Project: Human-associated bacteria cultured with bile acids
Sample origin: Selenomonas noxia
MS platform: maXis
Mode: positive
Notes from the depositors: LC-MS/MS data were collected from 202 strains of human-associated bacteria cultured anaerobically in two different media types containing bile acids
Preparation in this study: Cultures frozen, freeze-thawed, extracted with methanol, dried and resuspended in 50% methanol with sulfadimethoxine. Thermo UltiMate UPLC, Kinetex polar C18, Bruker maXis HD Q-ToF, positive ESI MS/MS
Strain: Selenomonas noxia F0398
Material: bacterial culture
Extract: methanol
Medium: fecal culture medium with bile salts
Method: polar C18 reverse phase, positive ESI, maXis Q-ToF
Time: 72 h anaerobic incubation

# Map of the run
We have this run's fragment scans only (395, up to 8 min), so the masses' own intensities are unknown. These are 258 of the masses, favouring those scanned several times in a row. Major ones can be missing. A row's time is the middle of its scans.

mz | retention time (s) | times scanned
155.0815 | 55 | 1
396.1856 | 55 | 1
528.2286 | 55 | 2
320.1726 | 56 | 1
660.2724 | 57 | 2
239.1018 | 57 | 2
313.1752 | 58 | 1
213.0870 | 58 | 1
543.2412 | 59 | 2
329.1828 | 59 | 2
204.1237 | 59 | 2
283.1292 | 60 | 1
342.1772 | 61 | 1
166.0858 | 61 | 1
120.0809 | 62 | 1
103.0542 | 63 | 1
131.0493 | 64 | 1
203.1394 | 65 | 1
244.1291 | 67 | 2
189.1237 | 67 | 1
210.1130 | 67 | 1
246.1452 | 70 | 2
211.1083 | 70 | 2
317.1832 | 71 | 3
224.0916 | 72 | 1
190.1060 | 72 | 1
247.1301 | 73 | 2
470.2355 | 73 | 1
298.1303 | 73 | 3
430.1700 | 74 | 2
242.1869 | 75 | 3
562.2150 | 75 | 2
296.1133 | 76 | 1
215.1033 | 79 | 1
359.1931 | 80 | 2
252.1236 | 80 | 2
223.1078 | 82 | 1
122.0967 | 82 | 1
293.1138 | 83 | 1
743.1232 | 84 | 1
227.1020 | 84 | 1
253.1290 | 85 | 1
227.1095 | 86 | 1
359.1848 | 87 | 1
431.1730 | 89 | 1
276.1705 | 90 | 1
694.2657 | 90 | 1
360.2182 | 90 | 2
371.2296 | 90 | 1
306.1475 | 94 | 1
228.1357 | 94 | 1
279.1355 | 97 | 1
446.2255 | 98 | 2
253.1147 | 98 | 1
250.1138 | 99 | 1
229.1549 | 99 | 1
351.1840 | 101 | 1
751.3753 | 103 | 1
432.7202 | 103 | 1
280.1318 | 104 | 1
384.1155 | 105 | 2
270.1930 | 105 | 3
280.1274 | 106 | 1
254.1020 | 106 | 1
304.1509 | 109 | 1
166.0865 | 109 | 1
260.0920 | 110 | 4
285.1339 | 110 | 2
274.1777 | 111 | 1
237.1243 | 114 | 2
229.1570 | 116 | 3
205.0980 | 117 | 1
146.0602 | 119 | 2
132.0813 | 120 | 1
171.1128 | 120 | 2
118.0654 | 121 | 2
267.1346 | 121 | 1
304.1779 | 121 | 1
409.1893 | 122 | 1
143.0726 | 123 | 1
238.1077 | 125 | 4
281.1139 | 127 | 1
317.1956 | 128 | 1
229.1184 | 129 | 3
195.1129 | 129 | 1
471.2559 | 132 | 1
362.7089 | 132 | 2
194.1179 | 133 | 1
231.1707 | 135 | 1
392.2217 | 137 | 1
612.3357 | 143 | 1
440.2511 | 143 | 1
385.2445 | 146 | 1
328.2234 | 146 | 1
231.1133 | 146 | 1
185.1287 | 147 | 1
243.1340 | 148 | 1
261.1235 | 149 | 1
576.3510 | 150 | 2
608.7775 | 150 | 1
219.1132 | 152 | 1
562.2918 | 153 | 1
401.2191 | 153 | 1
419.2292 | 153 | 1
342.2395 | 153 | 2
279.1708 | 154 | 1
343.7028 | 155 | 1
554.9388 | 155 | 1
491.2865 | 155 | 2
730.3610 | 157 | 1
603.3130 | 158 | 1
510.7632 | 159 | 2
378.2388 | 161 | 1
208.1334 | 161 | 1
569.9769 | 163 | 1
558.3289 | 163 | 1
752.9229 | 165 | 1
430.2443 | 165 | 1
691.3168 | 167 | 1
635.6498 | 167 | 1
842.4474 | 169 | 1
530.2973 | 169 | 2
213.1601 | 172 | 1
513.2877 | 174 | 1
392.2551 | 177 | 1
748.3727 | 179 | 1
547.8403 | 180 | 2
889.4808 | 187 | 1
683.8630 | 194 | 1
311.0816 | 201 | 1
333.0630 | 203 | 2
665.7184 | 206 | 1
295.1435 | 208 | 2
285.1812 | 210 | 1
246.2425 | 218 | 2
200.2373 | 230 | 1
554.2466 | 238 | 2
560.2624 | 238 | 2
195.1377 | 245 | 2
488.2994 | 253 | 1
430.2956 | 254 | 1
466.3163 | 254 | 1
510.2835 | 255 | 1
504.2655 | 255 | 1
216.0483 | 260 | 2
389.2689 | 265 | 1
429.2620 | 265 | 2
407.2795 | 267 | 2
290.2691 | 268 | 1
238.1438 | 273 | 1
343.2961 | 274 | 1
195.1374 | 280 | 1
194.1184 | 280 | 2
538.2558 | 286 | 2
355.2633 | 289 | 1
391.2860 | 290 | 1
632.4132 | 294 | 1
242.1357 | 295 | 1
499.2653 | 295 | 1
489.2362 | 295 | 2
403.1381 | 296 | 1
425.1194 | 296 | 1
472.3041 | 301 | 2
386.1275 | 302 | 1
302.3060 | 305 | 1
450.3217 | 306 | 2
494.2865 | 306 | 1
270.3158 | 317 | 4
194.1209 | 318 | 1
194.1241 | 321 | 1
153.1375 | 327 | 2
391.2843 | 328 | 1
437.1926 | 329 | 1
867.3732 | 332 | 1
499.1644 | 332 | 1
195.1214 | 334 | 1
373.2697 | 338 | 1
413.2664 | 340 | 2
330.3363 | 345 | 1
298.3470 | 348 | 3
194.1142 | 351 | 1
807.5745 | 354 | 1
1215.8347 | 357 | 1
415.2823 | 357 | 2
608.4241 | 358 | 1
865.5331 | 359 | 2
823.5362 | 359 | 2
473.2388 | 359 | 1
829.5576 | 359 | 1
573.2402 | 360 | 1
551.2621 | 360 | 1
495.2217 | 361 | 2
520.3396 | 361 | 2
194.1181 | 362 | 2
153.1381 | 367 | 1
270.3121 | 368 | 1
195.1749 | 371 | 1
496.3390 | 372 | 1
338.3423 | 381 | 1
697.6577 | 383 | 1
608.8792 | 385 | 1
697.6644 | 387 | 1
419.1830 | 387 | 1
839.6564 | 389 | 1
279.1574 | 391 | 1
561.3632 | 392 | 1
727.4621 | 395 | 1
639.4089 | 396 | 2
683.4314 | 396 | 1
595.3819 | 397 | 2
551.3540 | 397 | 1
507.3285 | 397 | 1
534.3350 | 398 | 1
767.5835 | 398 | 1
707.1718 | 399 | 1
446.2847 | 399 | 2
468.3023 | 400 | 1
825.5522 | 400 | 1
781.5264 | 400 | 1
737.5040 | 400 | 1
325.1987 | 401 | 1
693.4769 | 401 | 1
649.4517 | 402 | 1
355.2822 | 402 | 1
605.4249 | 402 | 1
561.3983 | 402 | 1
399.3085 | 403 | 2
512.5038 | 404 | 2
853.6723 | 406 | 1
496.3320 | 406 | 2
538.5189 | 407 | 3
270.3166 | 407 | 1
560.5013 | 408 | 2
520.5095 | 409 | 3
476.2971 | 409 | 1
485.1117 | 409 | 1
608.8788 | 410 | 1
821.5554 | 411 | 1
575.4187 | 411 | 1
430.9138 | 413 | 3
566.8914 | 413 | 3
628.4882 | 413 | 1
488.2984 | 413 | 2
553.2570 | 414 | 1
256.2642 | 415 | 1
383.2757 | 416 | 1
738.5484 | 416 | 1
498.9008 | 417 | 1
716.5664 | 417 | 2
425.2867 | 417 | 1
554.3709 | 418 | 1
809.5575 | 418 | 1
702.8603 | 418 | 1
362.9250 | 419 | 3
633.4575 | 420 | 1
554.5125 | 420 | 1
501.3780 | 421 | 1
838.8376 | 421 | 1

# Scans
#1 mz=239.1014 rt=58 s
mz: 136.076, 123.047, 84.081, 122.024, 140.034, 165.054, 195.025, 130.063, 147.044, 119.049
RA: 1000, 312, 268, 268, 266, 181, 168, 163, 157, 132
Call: [M+H]+ of C11H14N2O4; a weak lead is Gly-Tyr, NCC(=O)NC(Cc1ccc(O)cc1)C(=O)O or something close to it. (p = 0.70).
Ranked candidates for C11H14N2O4 [M+H]+:
Gly-Tyr, NCC(=O)NC(Cc1ccc(O)cc1)C(=O)O (28%)
none of these (72%)
Peak assignments:
m/z 84.081 C5H10N+
m/z 119.049 C8H7O+
m/z 122.024 C6H4NO2+
m/z 136.076 C8H10NO+
m/z 140.034 C6H6NO3+ loss of C5H9NO
m/z 147.044 C9H7O2+ loss of C2H8N2O2
m/z 165.054 C9H9O3+ loss of C2H6N2O

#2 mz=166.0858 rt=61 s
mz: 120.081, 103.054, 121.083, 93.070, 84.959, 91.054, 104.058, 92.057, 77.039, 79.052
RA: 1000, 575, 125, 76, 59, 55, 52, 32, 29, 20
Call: Neutral formula C9H11NO2 ([M+H]+); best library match Phenylalanine, SMILES NC(Cc1ccccc1)C(=O)O.
Peak assignments:
m/z 91.054 C7H7+ benzyl/tropylium
m/z 93.070 C7H9+ loss of C2H3NO2
m/z 103.054 C8H7+ loss of CH5NO2
m/z 120.081 C8H10N+ phenylalanine immonium

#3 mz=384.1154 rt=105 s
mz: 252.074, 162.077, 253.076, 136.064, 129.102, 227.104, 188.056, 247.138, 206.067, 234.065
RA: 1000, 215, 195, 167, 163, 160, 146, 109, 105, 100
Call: Likely S-N6-succinyladenosine, O=C(O)CC(Nc1ncnc2c1ncn2C1OC(CO)C(O)C1O)C(=O)O or a close isomer (C14H17N5O8, [M+H]+). (p = 0.76).
Ranked candidates for C14H17N5O8 [M+H]+:
S-N6-succinyladenosine, O=C(O)CC(Nc1ncnc2c1ncn2C1OC(CO)C(O)C1O)C(=O)O (47%)
none of these (53%)
Peak assignments:
m/z 129.102 C6H13N2O+
m/z 136.064 C7H8N2O+•
m/z 162.077 C7H8N5+
m/z 227.104 C10H15N2O4+

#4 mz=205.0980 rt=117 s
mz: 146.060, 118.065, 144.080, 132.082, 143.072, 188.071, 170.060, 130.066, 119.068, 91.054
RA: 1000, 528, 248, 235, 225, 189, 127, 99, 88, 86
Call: [M+H]+, C11H12N2O2, c1cccc2c(CC(N)C(=O)O)c[nH]c12, Tryptophan [level 2].
Peak assignments:
m/z 91.054 C7H7+
m/z 118.065 C8H8N+ loss of C3H5NO2
m/z 132.082 C9H10N+ loss of C2H3NO2
m/z 143.072 C10H9N+•
m/z 144.080 C10H10N+ loss of CH3NO2
m/z 146.060 C9H8NO+ loss of C2H5NO
m/z 170.060 C11H8NO+ loss of H2O + NH3
m/z 188.071 C11H10NO2+ loss of NH3

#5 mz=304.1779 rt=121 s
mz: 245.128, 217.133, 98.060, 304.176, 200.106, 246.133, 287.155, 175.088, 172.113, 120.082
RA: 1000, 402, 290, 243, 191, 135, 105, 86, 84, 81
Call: Likely N=C(N)NCCCC1NC(=O)C(Cc2ccccc2)NC1=O or a close isomer (C15H21N5O2, [M+H]+). (p = 0.73).
Peak assignments:
m/z 98.060 C5H8NO+
m/z 120.082 C8H10N+
m/z 172.113 C12H14N+
m/z 200.106 C11H12N4+•
m/z 217.133 C13H17N2O+ loss of C2H5N3O
m/z 245.128 C14H17N2O2+ loss of CH5N3
m/z 304.176 precursor

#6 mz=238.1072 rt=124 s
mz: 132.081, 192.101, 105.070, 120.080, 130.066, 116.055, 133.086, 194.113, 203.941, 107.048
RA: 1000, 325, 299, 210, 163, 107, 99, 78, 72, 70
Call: Likely formula C12H15NO4 ([M+H]+, ion C12H16NO4+). (p = 0.82).
Peak assignments:
m/z 105.070 C8H9+
m/z 107.048 C7H7O+
m/z 120.080 C8H10N+
m/z 130.066 C9H8N+
m/z 132.081 C9H10N+
m/z 192.101 C11H14NO2+ loss of CH2O2

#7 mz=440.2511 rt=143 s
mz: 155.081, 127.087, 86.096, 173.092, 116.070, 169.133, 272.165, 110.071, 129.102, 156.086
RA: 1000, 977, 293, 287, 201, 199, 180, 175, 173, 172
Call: [M+H]+ of C20H33N5O6; a weak lead is CC(C)CC(NC(=O)C1CCCN1C(=O)CN)C(=O)NCC(=O)N1CCCC1C(=O)O or something close to it. (p = 0.51).
Ranked candidates for C20H33N5O6 [M+H]+:
CC(C)CC(NC(=O)C1CCCN1C(=O)CN)C(=O)NCC(=O)N1CCCC1C(=O)O (39%)
CCC(C)C(NC(=O)C1CCCN1C(=O)CN)C(=O)NCC(=O)N1CCCC1C(=O)O (15%)
none of these (46%)
Peak assignments:
m/z 86.096 C5H12N+
m/z 110.071 C5H8N3+
m/z 116.070 C5H10NO2+
m/z 127.087 C6H11N2O+
m/z 129.102 C6H13N2O+
m/z 155.081 C7H11N2O2+
m/z 169.133 C9H17N2O+
m/z 173.092 C7H13N2O3+
m/z 272.165 C17H22NO2+

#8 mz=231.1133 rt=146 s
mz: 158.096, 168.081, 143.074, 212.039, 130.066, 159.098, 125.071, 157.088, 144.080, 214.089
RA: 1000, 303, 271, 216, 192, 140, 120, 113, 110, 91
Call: Formula C13H14N2O2, ion [M+H]+. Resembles Tetrahydroharman-3-carboxylic acid (CC1NC(C(=O)O)Cc2c1[nH]c1ccccc21) but not peak for peak; possibly an isomer.
Peak assignments:
m/z 130.066 C9H8N+
m/z 143.074 C10H9N+•
m/z 157.088 C11H11N+•
m/z 158.096 C11H12N+ loss of C2H3NO2
m/z 168.081 C12H10N+ loss of CH5NO2

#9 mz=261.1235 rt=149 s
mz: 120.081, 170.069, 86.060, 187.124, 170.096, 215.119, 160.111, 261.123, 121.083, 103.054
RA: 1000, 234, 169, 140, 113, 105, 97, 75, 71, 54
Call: Tentatively cyclo(Phe-4-Hyp), O=C1C(Cc2ccccc2)N=C(O)C2CC(O)CN12 (C14H16N2O3, [M+H]+). (p = 0.54).
Ranked candidates for C14H16N2O3 [M+H]+:
cyclo(Phe-4-Hyp), O=C1C(Cc2ccccc2)N=C(O)C2CC(O)CN12 (54%)
cyclo(-L-Phe-D-6-Hyp), O=C1C(Cc2ccccc2)N=C(O)C2(O)CCCN12 (12%)
3S-hydroxylcyclo(S-Pro-S-Phe), O=C1NC(Cc2ccccc2)C(=O)N2C(O)CCC12 (7%)
O=C1NC(Cc2ccccc2)C(=O)N2CCC(O)C12 (4%)
none of these (23%)
Peak assignments:
m/z 86.060 C4H8NO+
m/z 103.054 C8H7+
m/z 120.081 C8H10N+
m/z 160.111 C11H14N+
m/z 170.069 C7H10N2O3+•
m/z 170.096 C12H12N+ loss of C2H5NO3
m/z 215.119 C13H15N2O+ loss of CH2O2
m/z 261.123 precursor

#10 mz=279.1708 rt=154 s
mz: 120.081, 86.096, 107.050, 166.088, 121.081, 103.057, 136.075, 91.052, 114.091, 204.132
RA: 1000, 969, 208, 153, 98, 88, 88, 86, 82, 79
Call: Likely H-Ile-Phe, CCC(C)C(N)C(=O)NC(Cc1ccccc1)C(=O)O or a close isomer (C15H22N2O3, [M+H]+). (p = 0.77).
Peak assignments:
m/z 86.096 C5H12N+
m/z 107.050 C7H7O+
m/z 114.091 C6H12NO+
m/z 120.081 C8H10N+
m/z 136.075 C8H10NO+

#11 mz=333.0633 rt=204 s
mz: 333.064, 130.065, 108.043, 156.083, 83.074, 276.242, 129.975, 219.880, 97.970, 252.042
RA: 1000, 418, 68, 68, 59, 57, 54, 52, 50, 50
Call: Likely Sulfadimethoxine, COc1cc(NS(=O)(=O)c2ccc(N)cc2)nc(OC)n1 or a close isomer (C12H14N4O4S, [M+Na]+). This ion alone may not settle the call. (p = 0.70).
Peak assignments:
m/z 97.970 C3NOS+
m/z 108.043 C4H4N4+•
m/z 130.065 C9H8N+
m/z 252.042 C8H11N3NaO3S+ loss of C4H3NO
m/z 333.064 precursor

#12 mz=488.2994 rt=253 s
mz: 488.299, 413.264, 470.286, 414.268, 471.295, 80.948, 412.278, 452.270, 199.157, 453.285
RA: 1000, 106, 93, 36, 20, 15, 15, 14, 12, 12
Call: [M+Na]+ of C26H43NO6; a weak lead is glycocholic acid, CC(CCC(=O)NCC(=O)O)C1CCC2C3C(O)CC4CC(O)CCC4(C)C3CC(O)C12C or something close to it. (p = 0.59).
Peak assignments:
m/z 413.264 C24H38NaO4+ loss of C2H5NO2
m/z 470.286 C26H41NNaO5+ loss of H2O
m/z 471.295 C26H42NNaO5+•
m/z 488.299 precursor

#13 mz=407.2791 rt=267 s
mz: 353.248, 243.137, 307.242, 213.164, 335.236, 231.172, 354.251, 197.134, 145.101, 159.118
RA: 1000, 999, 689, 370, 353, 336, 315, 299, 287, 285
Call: [M+H]+ of C24H38O5, probably 3-alpha-7-beta-12-keto, CC(CCC(=O)O)C1CCC2C3C(O)CC4CC(O)CCC4(C)C3CC(=O)C12C.

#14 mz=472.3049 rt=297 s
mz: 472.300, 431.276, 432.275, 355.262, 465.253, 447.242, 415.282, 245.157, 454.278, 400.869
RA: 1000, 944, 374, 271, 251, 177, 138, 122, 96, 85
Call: Likely glycodeoxycholic acid, CC(CCC(=O)NCC(=O)O)C1CCC2C3CCC4CC(O)CCC4(C)C3CC(O)C12C or a close isomer (C26H43NO5, [M+Na]+). This scan alone may not settle the call. (p = 0.75).
Ranked candidates for C26H43NO5 [M+Na]+:
glycodeoxycholic acid, CC(CCC(=O)NCC(=O)O)C1CCC2C3CCC4CC(O)CCC4(C)C3CC(O)C12C (28%)
Glycohyodeoxycholic acid, CC(CCC(=O)NCC(=O)O)C1CCC2C3CC(O)C4CC(O)CCC4(C)C3CCC12C (4%)
CC(CCC(=O)O)C1CCC2C3CCC4CC(OC(=O)CN)CCC4(C)C3CC(O)C12C (4%)
none of these (64%)
Peak assignments:
m/z 431.276 C24H40NaO5+ loss of C2H3N
m/z 472.300 precursor

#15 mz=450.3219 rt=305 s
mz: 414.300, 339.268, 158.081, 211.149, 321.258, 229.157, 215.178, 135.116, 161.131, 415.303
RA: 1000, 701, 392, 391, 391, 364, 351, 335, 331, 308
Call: Comes out with scan 14, and the two masses fit one molecule, C26H43NO5, as [M+Na]+ there and [M+H]+ here. From this scan alone: [M+H]+ of C26H43NO5: Glycoursodeoxycholic acid, CC(CCC(=O)NCC(=O)O)C1CCC2C3C(O)CC4CC(O)CCC4(C)C3CCC12C, or an isomer much like it. (p = 0.96). Likely class: Steroids and steroid derivatives.
Ranked candidates for C26H43NO5 [M+H]+:
Glycoursodeoxycholic acid, CC(CCC(=O)NCC(=O)O)C1CCC2C3C(O)CC4CC(O)CCC4(C)C3CCC12C (35%)
glycodeoxycholic acid, CC(CCC(=O)NCC(=O)O)C1CCC2C3CCC4CC(O)CCC4(C)C3CC(O)C12C (10%)
Glycohyodeoxycholic acid, CC(CCC(=O)NCC(=O)O)C1CCC2C3CC(O)C4CC(O)CCC4(C)C3CCC12C (5%)
none of these (50%)
Peak assignments:
m/z 135.116 C10H15+
m/z 158.081 C7H12NO3+
m/z 211.149 C16H19+
m/z 215.178 C16H23+
m/z 229.157 C16H21O+
m/z 321.258 C24H33+
m/z 339.268 C24H35O+
m/z 414.300 C26H40NO3+ loss of 2 H2O

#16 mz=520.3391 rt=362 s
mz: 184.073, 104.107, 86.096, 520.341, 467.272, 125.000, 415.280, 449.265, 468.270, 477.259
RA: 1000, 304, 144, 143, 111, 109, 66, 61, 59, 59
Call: Lipid: LPC 18:2 (C26H50NO7P, [M+H]+).
Peak assignments:
m/z 86.096 C5H12N+
m/z 104.107 C5H14NO+
m/z 125.000 C2H6O4P+
m/z 184.073 C5H15NO4P+
m/z 415.280 C19H44O7P+
m/z 449.265 C22H42O7P+ loss of C4H9N
m/z 520.341 precursor

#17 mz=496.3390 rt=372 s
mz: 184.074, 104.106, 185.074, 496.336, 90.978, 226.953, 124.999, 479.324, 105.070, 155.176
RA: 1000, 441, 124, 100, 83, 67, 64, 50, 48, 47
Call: Level 3: C24H51NO7P | [M]+ | LPC 16:0 or isomer.
Peak assignments:
m/z 104.106 C5H14NO+
m/z 124.999 C2H6O4P+
m/z 184.074 C5H15NO4P+
m/z 496.336 precursor

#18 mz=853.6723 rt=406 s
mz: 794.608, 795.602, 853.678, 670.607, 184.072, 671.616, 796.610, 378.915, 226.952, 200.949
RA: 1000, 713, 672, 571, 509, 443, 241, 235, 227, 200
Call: A weak lead: SM 42:1;O3, C47H95N2O7P, [M+Na]+. This scan alone may not settle the call. (p = 0.68).
Peak assignments:
m/z 794.608 C44H86NNaO7P+ loss of C3H9N
m/z 795.602 C43H85N2NaO7P+ loss of C4H10
m/z 853.678 precursor

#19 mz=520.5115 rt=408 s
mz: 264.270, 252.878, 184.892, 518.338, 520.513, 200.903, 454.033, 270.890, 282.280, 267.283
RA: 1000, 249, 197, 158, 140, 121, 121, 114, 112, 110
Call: ceramide; Cer 18:1;O2/16:0; C34H67NO3; [M+H-H2O]+.
Peak assignments:
m/z 282.280 C18H36NO+
m/z 520.513 precursor

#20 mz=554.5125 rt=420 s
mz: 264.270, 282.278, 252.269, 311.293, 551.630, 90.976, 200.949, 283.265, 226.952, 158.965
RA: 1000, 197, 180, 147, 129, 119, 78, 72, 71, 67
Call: Probably Cer 34:1;O3, C34H67NO4, as [M+H]+. (p = 0.76).
Peak assignments:
m/z 252.269 C17H34N+
m/z 264.270 C18H34N+
m/z 282.278 C18H36NO+
m/z 311.293 C20H39O2+

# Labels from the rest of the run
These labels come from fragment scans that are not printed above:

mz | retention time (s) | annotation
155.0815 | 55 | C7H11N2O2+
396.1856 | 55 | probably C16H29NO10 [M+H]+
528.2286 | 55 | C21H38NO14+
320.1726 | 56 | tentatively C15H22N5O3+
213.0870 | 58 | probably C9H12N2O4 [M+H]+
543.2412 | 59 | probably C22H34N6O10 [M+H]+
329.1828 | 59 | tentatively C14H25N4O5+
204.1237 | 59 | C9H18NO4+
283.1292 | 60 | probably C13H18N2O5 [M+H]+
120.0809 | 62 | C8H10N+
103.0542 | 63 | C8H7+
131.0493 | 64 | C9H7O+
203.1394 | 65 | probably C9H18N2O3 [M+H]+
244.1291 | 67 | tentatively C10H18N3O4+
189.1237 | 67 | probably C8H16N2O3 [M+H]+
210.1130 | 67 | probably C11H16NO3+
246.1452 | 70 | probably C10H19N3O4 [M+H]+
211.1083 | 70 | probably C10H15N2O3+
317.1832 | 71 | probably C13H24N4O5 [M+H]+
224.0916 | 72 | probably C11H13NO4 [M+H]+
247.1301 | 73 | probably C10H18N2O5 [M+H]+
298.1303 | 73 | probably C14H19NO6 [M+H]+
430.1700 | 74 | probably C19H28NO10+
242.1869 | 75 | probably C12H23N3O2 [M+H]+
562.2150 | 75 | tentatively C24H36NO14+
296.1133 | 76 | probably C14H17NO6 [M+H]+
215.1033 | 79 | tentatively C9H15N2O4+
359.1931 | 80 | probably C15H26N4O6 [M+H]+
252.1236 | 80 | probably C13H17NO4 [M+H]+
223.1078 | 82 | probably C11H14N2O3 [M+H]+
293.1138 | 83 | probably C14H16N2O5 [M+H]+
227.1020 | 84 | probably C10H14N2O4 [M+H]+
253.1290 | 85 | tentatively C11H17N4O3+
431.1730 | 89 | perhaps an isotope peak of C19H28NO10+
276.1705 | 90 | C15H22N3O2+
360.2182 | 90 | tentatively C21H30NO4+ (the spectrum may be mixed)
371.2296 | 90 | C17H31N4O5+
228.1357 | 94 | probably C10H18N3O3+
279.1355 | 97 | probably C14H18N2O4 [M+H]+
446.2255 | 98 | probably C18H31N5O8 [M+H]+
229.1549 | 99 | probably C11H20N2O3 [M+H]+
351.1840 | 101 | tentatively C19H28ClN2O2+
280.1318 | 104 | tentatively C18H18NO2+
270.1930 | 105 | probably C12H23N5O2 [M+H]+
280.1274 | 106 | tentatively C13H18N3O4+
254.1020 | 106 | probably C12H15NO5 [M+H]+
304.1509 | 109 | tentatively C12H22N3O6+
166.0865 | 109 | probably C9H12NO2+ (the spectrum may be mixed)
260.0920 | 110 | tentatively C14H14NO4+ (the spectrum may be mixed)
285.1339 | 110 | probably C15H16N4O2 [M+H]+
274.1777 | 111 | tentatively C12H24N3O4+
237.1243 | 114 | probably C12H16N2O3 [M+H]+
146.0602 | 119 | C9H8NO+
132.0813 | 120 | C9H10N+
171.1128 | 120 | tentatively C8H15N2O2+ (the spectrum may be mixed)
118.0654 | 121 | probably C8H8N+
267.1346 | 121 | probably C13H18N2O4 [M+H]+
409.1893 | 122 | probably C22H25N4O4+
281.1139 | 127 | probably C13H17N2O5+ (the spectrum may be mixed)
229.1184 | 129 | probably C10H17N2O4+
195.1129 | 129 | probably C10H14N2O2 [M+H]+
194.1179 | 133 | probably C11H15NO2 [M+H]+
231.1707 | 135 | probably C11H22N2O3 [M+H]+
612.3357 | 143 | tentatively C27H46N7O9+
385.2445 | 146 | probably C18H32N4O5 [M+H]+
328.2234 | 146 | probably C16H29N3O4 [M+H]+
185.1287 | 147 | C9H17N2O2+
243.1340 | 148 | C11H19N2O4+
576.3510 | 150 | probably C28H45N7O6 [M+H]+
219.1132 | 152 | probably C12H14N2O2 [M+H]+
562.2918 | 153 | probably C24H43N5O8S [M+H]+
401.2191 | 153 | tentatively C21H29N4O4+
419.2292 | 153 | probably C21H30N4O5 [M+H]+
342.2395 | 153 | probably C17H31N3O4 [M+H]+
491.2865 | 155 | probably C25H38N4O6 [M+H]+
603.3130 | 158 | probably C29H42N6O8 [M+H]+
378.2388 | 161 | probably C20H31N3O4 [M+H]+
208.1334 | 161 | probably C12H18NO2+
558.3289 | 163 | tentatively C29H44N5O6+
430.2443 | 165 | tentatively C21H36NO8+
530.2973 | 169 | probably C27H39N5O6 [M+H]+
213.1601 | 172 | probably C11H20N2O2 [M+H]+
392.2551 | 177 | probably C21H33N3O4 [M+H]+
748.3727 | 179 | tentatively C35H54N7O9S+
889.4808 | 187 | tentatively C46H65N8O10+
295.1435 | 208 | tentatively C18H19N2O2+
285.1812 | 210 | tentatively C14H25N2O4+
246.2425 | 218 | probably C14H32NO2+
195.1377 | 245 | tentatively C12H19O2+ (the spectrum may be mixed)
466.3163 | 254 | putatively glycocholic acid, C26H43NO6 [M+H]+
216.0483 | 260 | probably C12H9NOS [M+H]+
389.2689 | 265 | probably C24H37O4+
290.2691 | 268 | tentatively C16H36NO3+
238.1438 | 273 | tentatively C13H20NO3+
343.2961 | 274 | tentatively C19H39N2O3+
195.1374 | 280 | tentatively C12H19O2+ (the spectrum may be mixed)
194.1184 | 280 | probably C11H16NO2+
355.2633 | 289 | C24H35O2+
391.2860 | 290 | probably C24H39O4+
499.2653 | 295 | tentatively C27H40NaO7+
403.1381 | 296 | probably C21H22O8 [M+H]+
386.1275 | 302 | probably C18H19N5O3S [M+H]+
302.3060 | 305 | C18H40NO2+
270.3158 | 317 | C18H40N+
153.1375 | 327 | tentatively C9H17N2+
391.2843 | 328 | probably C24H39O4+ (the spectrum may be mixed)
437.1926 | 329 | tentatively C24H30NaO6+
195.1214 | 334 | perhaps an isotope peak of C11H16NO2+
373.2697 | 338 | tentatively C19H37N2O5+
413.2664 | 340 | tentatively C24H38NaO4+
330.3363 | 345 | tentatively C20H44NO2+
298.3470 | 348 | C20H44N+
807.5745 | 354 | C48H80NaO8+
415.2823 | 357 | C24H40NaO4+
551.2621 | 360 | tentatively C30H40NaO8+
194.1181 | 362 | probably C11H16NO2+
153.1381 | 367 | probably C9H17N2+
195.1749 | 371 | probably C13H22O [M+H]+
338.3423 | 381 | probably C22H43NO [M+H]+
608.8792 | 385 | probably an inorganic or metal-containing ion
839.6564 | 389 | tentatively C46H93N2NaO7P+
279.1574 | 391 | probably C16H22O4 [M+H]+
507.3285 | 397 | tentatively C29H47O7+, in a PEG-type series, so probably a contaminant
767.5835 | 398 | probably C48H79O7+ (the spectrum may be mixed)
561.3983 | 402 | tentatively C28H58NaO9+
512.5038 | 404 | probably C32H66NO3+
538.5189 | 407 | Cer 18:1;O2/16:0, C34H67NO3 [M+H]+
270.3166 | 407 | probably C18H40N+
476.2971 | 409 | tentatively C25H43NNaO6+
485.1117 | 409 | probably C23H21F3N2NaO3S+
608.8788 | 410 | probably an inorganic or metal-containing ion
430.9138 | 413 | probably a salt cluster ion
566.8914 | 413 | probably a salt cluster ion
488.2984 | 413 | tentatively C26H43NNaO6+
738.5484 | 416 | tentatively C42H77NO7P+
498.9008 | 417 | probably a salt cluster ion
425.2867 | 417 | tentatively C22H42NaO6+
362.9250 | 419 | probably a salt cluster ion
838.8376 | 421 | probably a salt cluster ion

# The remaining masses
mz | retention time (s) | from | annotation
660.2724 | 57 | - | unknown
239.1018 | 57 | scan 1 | tentatively Gly-Tyr or an isomer, C11H14N2O4 [M+H]+
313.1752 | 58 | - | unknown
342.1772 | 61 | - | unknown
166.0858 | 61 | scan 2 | putatively Phenylalanine, C9H11NO2 [M+H]+
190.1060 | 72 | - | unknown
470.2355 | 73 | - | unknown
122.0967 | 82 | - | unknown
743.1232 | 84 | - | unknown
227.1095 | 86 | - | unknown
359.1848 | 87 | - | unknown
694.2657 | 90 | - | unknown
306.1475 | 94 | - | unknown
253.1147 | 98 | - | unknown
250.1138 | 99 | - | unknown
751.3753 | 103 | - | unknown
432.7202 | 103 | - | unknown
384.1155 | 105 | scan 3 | likely S-N6-succinyladenosine or an isomer, C14H17N5O8 [M+H]+
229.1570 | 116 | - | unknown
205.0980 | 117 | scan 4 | putatively Tryptophan, C11H12N2O2 [M+H]+
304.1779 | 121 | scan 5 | likely N=C(N)NCCCC1NC(=O)C(Cc2ccccc2)NC1=O or an isomer, C15H21N5O2 [M+H]+
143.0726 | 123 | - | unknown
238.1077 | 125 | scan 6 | probably C12H15NO4 [M+H]+
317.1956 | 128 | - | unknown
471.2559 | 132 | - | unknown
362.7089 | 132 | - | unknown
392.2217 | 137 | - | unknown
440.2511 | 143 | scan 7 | tentatively CC(C)CC(NC(=O)C1CCCN1C(=O)CN)C(=O)NCC(=O)N1CCCC1C(=O)O or an isomer, C20H33N5O6 [M+H]+
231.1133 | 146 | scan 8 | tentatively Tetrahydroharman-3-carboxylic acid or an isomer, C13H14N2O2 [M+H]+
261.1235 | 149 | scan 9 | tentatively cyclo(Phe-4-Hyp), C14H16N2O3 [M+H]+
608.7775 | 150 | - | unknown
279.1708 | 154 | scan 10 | likely H-Ile-Phe or an isomer, C15H22N2O3 [M+H]+
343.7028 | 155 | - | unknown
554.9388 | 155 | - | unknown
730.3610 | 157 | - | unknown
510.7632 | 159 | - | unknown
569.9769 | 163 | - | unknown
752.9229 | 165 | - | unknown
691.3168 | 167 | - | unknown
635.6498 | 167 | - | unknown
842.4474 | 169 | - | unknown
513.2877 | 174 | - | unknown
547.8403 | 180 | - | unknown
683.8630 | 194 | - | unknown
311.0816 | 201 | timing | probably [M+H]+ of the molecule that gives 333.0630 (likely Sulfadimethoxine or an isomer), often an added standard
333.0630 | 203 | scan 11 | likely Sulfadimethoxine or an isomer, C12H14N4O4S [M+Na]+, often an added standard
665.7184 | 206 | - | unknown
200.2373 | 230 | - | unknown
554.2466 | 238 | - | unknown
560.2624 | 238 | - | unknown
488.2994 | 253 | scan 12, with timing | probably [M+Na]+ of the molecule that gives 466.3163 (putatively glycocholic acid)
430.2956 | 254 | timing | probably [M+H-2H2O]+ of the molecule that gives 466.3163 (putatively glycocholic acid)
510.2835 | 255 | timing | probably [M+2Na-H]+ of the molecule that gives 466.3163 (putatively glycocholic acid)
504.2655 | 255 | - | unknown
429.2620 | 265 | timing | probably [M+Na]+ of the molecule that gives 407.2795 (likely 3-alpha-7-beta-12-keto)
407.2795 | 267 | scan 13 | likely 3-alpha-7-beta-12-keto, C24H38O5 [M+H]+
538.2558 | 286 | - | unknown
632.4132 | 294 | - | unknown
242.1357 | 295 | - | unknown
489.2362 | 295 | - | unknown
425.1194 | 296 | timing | probably [M+Na]+ of the molecule that gives 403.1381 (C21H22O8)
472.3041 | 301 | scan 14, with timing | likely glycodeoxycholic acid or an isomer, C26H43NO5 [M+Na]+, though it may just be [M+Na]+ of the molecule that gives 450.3217 (Glycoursodeoxycholic acid or an isomer)
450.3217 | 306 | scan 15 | Glycoursodeoxycholic acid or an isomer, C26H43NO5 [M+H]+
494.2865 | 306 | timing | probably [M+2Na-H]+ of the molecule that gives 450.3217 (Glycoursodeoxycholic acid or an isomer)
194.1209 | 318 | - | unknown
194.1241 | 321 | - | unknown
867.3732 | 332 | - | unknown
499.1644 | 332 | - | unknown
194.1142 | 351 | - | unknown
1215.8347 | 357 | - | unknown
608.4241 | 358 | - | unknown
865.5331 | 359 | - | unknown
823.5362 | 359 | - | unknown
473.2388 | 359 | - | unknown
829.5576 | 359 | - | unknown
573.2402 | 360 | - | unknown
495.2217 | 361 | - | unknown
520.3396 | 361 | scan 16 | LPC 18:2, C26H50NO7P [M+H]+
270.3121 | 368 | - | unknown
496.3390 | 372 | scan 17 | tentatively LPC 16:0 or an isomer, C24H51NO7P [M]+
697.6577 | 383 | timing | probably [2M+Na]+ of the molecule that gives 338.3423 (C22H43NO)
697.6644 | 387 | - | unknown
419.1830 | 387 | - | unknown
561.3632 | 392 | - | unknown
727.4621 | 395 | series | probably an ethoxylated polymer, in a series 44.026 Da apart in neutral mass
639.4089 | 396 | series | probably an ethoxylated polymer, in a series 44.026 Da apart in neutral mass
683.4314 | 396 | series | probably an ethoxylated polymer, in a series 44.026 Da apart in neutral mass
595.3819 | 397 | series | probably an ethoxylated polymer, in a series 44.026 Da apart in neutral mass
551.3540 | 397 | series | probably an ethoxylated polymer, in a series 44.026 Da apart in neutral mass
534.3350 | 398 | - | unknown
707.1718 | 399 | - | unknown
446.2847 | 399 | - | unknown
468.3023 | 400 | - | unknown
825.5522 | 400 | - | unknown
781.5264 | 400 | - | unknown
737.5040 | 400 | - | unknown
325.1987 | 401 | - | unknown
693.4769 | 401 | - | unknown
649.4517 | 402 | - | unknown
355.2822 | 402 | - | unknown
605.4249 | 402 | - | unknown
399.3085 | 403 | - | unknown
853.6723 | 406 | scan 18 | tentatively SM 42:1;O3, C47H95N2O7P [M+Na]+
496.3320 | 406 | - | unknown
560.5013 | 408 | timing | probably [M+Na]+ of the molecule that gives 538.5189 (Cer 18:1;O2/16:0)
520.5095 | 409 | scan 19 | Cer 18:1;O2/16:0, C34H67NO3 [M+H-H2O]+
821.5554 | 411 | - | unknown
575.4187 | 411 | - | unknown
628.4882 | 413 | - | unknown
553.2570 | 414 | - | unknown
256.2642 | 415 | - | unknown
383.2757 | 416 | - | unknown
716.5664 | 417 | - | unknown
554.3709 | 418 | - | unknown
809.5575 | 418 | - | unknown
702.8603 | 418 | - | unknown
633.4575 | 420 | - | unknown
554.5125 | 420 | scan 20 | likely Cer 34:1;O3, C34H67NO4 [M+H]+
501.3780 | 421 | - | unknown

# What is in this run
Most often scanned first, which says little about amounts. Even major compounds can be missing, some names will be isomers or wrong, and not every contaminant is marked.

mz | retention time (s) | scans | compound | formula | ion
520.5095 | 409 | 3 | Cer 18:1;O2/16:0 | C34H67NO3 | [M+H-H2O]+
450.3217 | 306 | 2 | Glycoursodeoxycholic acid or an isomer | C26H43NO5 | [M+H]+
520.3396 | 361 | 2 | LPC 18:2 | C26H50NO7P | [M+H]+
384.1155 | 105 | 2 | likely S-N6-succinyladenosine or an isomer | C14H17N5O8 | [M+H]+
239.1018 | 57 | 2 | tentatively Gly-Tyr or an isomer | C11H14N2O4 | [M+H]+
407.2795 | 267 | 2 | likely 3-alpha-7-beta-12-keto | C24H38O5 | [M+H]+
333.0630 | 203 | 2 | likely Sulfadimethoxine or an isomer, often an added standard | C12H14N4O4S | [M+Na]+
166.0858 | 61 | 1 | putatively Phenylalanine | C9H11NO2 | [M+H]+
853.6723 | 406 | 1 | tentatively SM 42:1;O3 | C47H95N2O7P | [M+Na]+
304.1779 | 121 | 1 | likely N=C(N)NCCCC1NC(=O)C(Cc2ccccc2)NC1=O or an isomer | C15H21N5O2 | [M+H]+
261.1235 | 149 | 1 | tentatively cyclo(Phe-4-Hyp) | C14H16N2O3 | [M+H]+
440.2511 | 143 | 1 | tentatively CC(C)CC(NC(=O)C1CCCN1C(=O)CN)C(=O)NCC(=O)N1CCCC1C(=O)O or an isomer | C20H33N5O6 | [M+H]+
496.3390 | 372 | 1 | tentatively LPC 16:0 or an isomer | C24H51NO7P | [M]+
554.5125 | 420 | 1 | likely Cer 34:1;O3 | C34H67NO4 | [M+H]+
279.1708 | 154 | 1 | likely H-Ile-Phe or an isomer | C15H22N2O3 | [M+H]+
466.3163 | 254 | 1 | putatively glycocholic acid | C26H43NO6 | [M+H]+
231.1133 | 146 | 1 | tentatively Tetrahydroharman-3-carboxylic acid or an isomer | C13H14N2O2 | [M+H]+
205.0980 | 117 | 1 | putatively Tryptophan | C11H12N2O2 | [M+H]+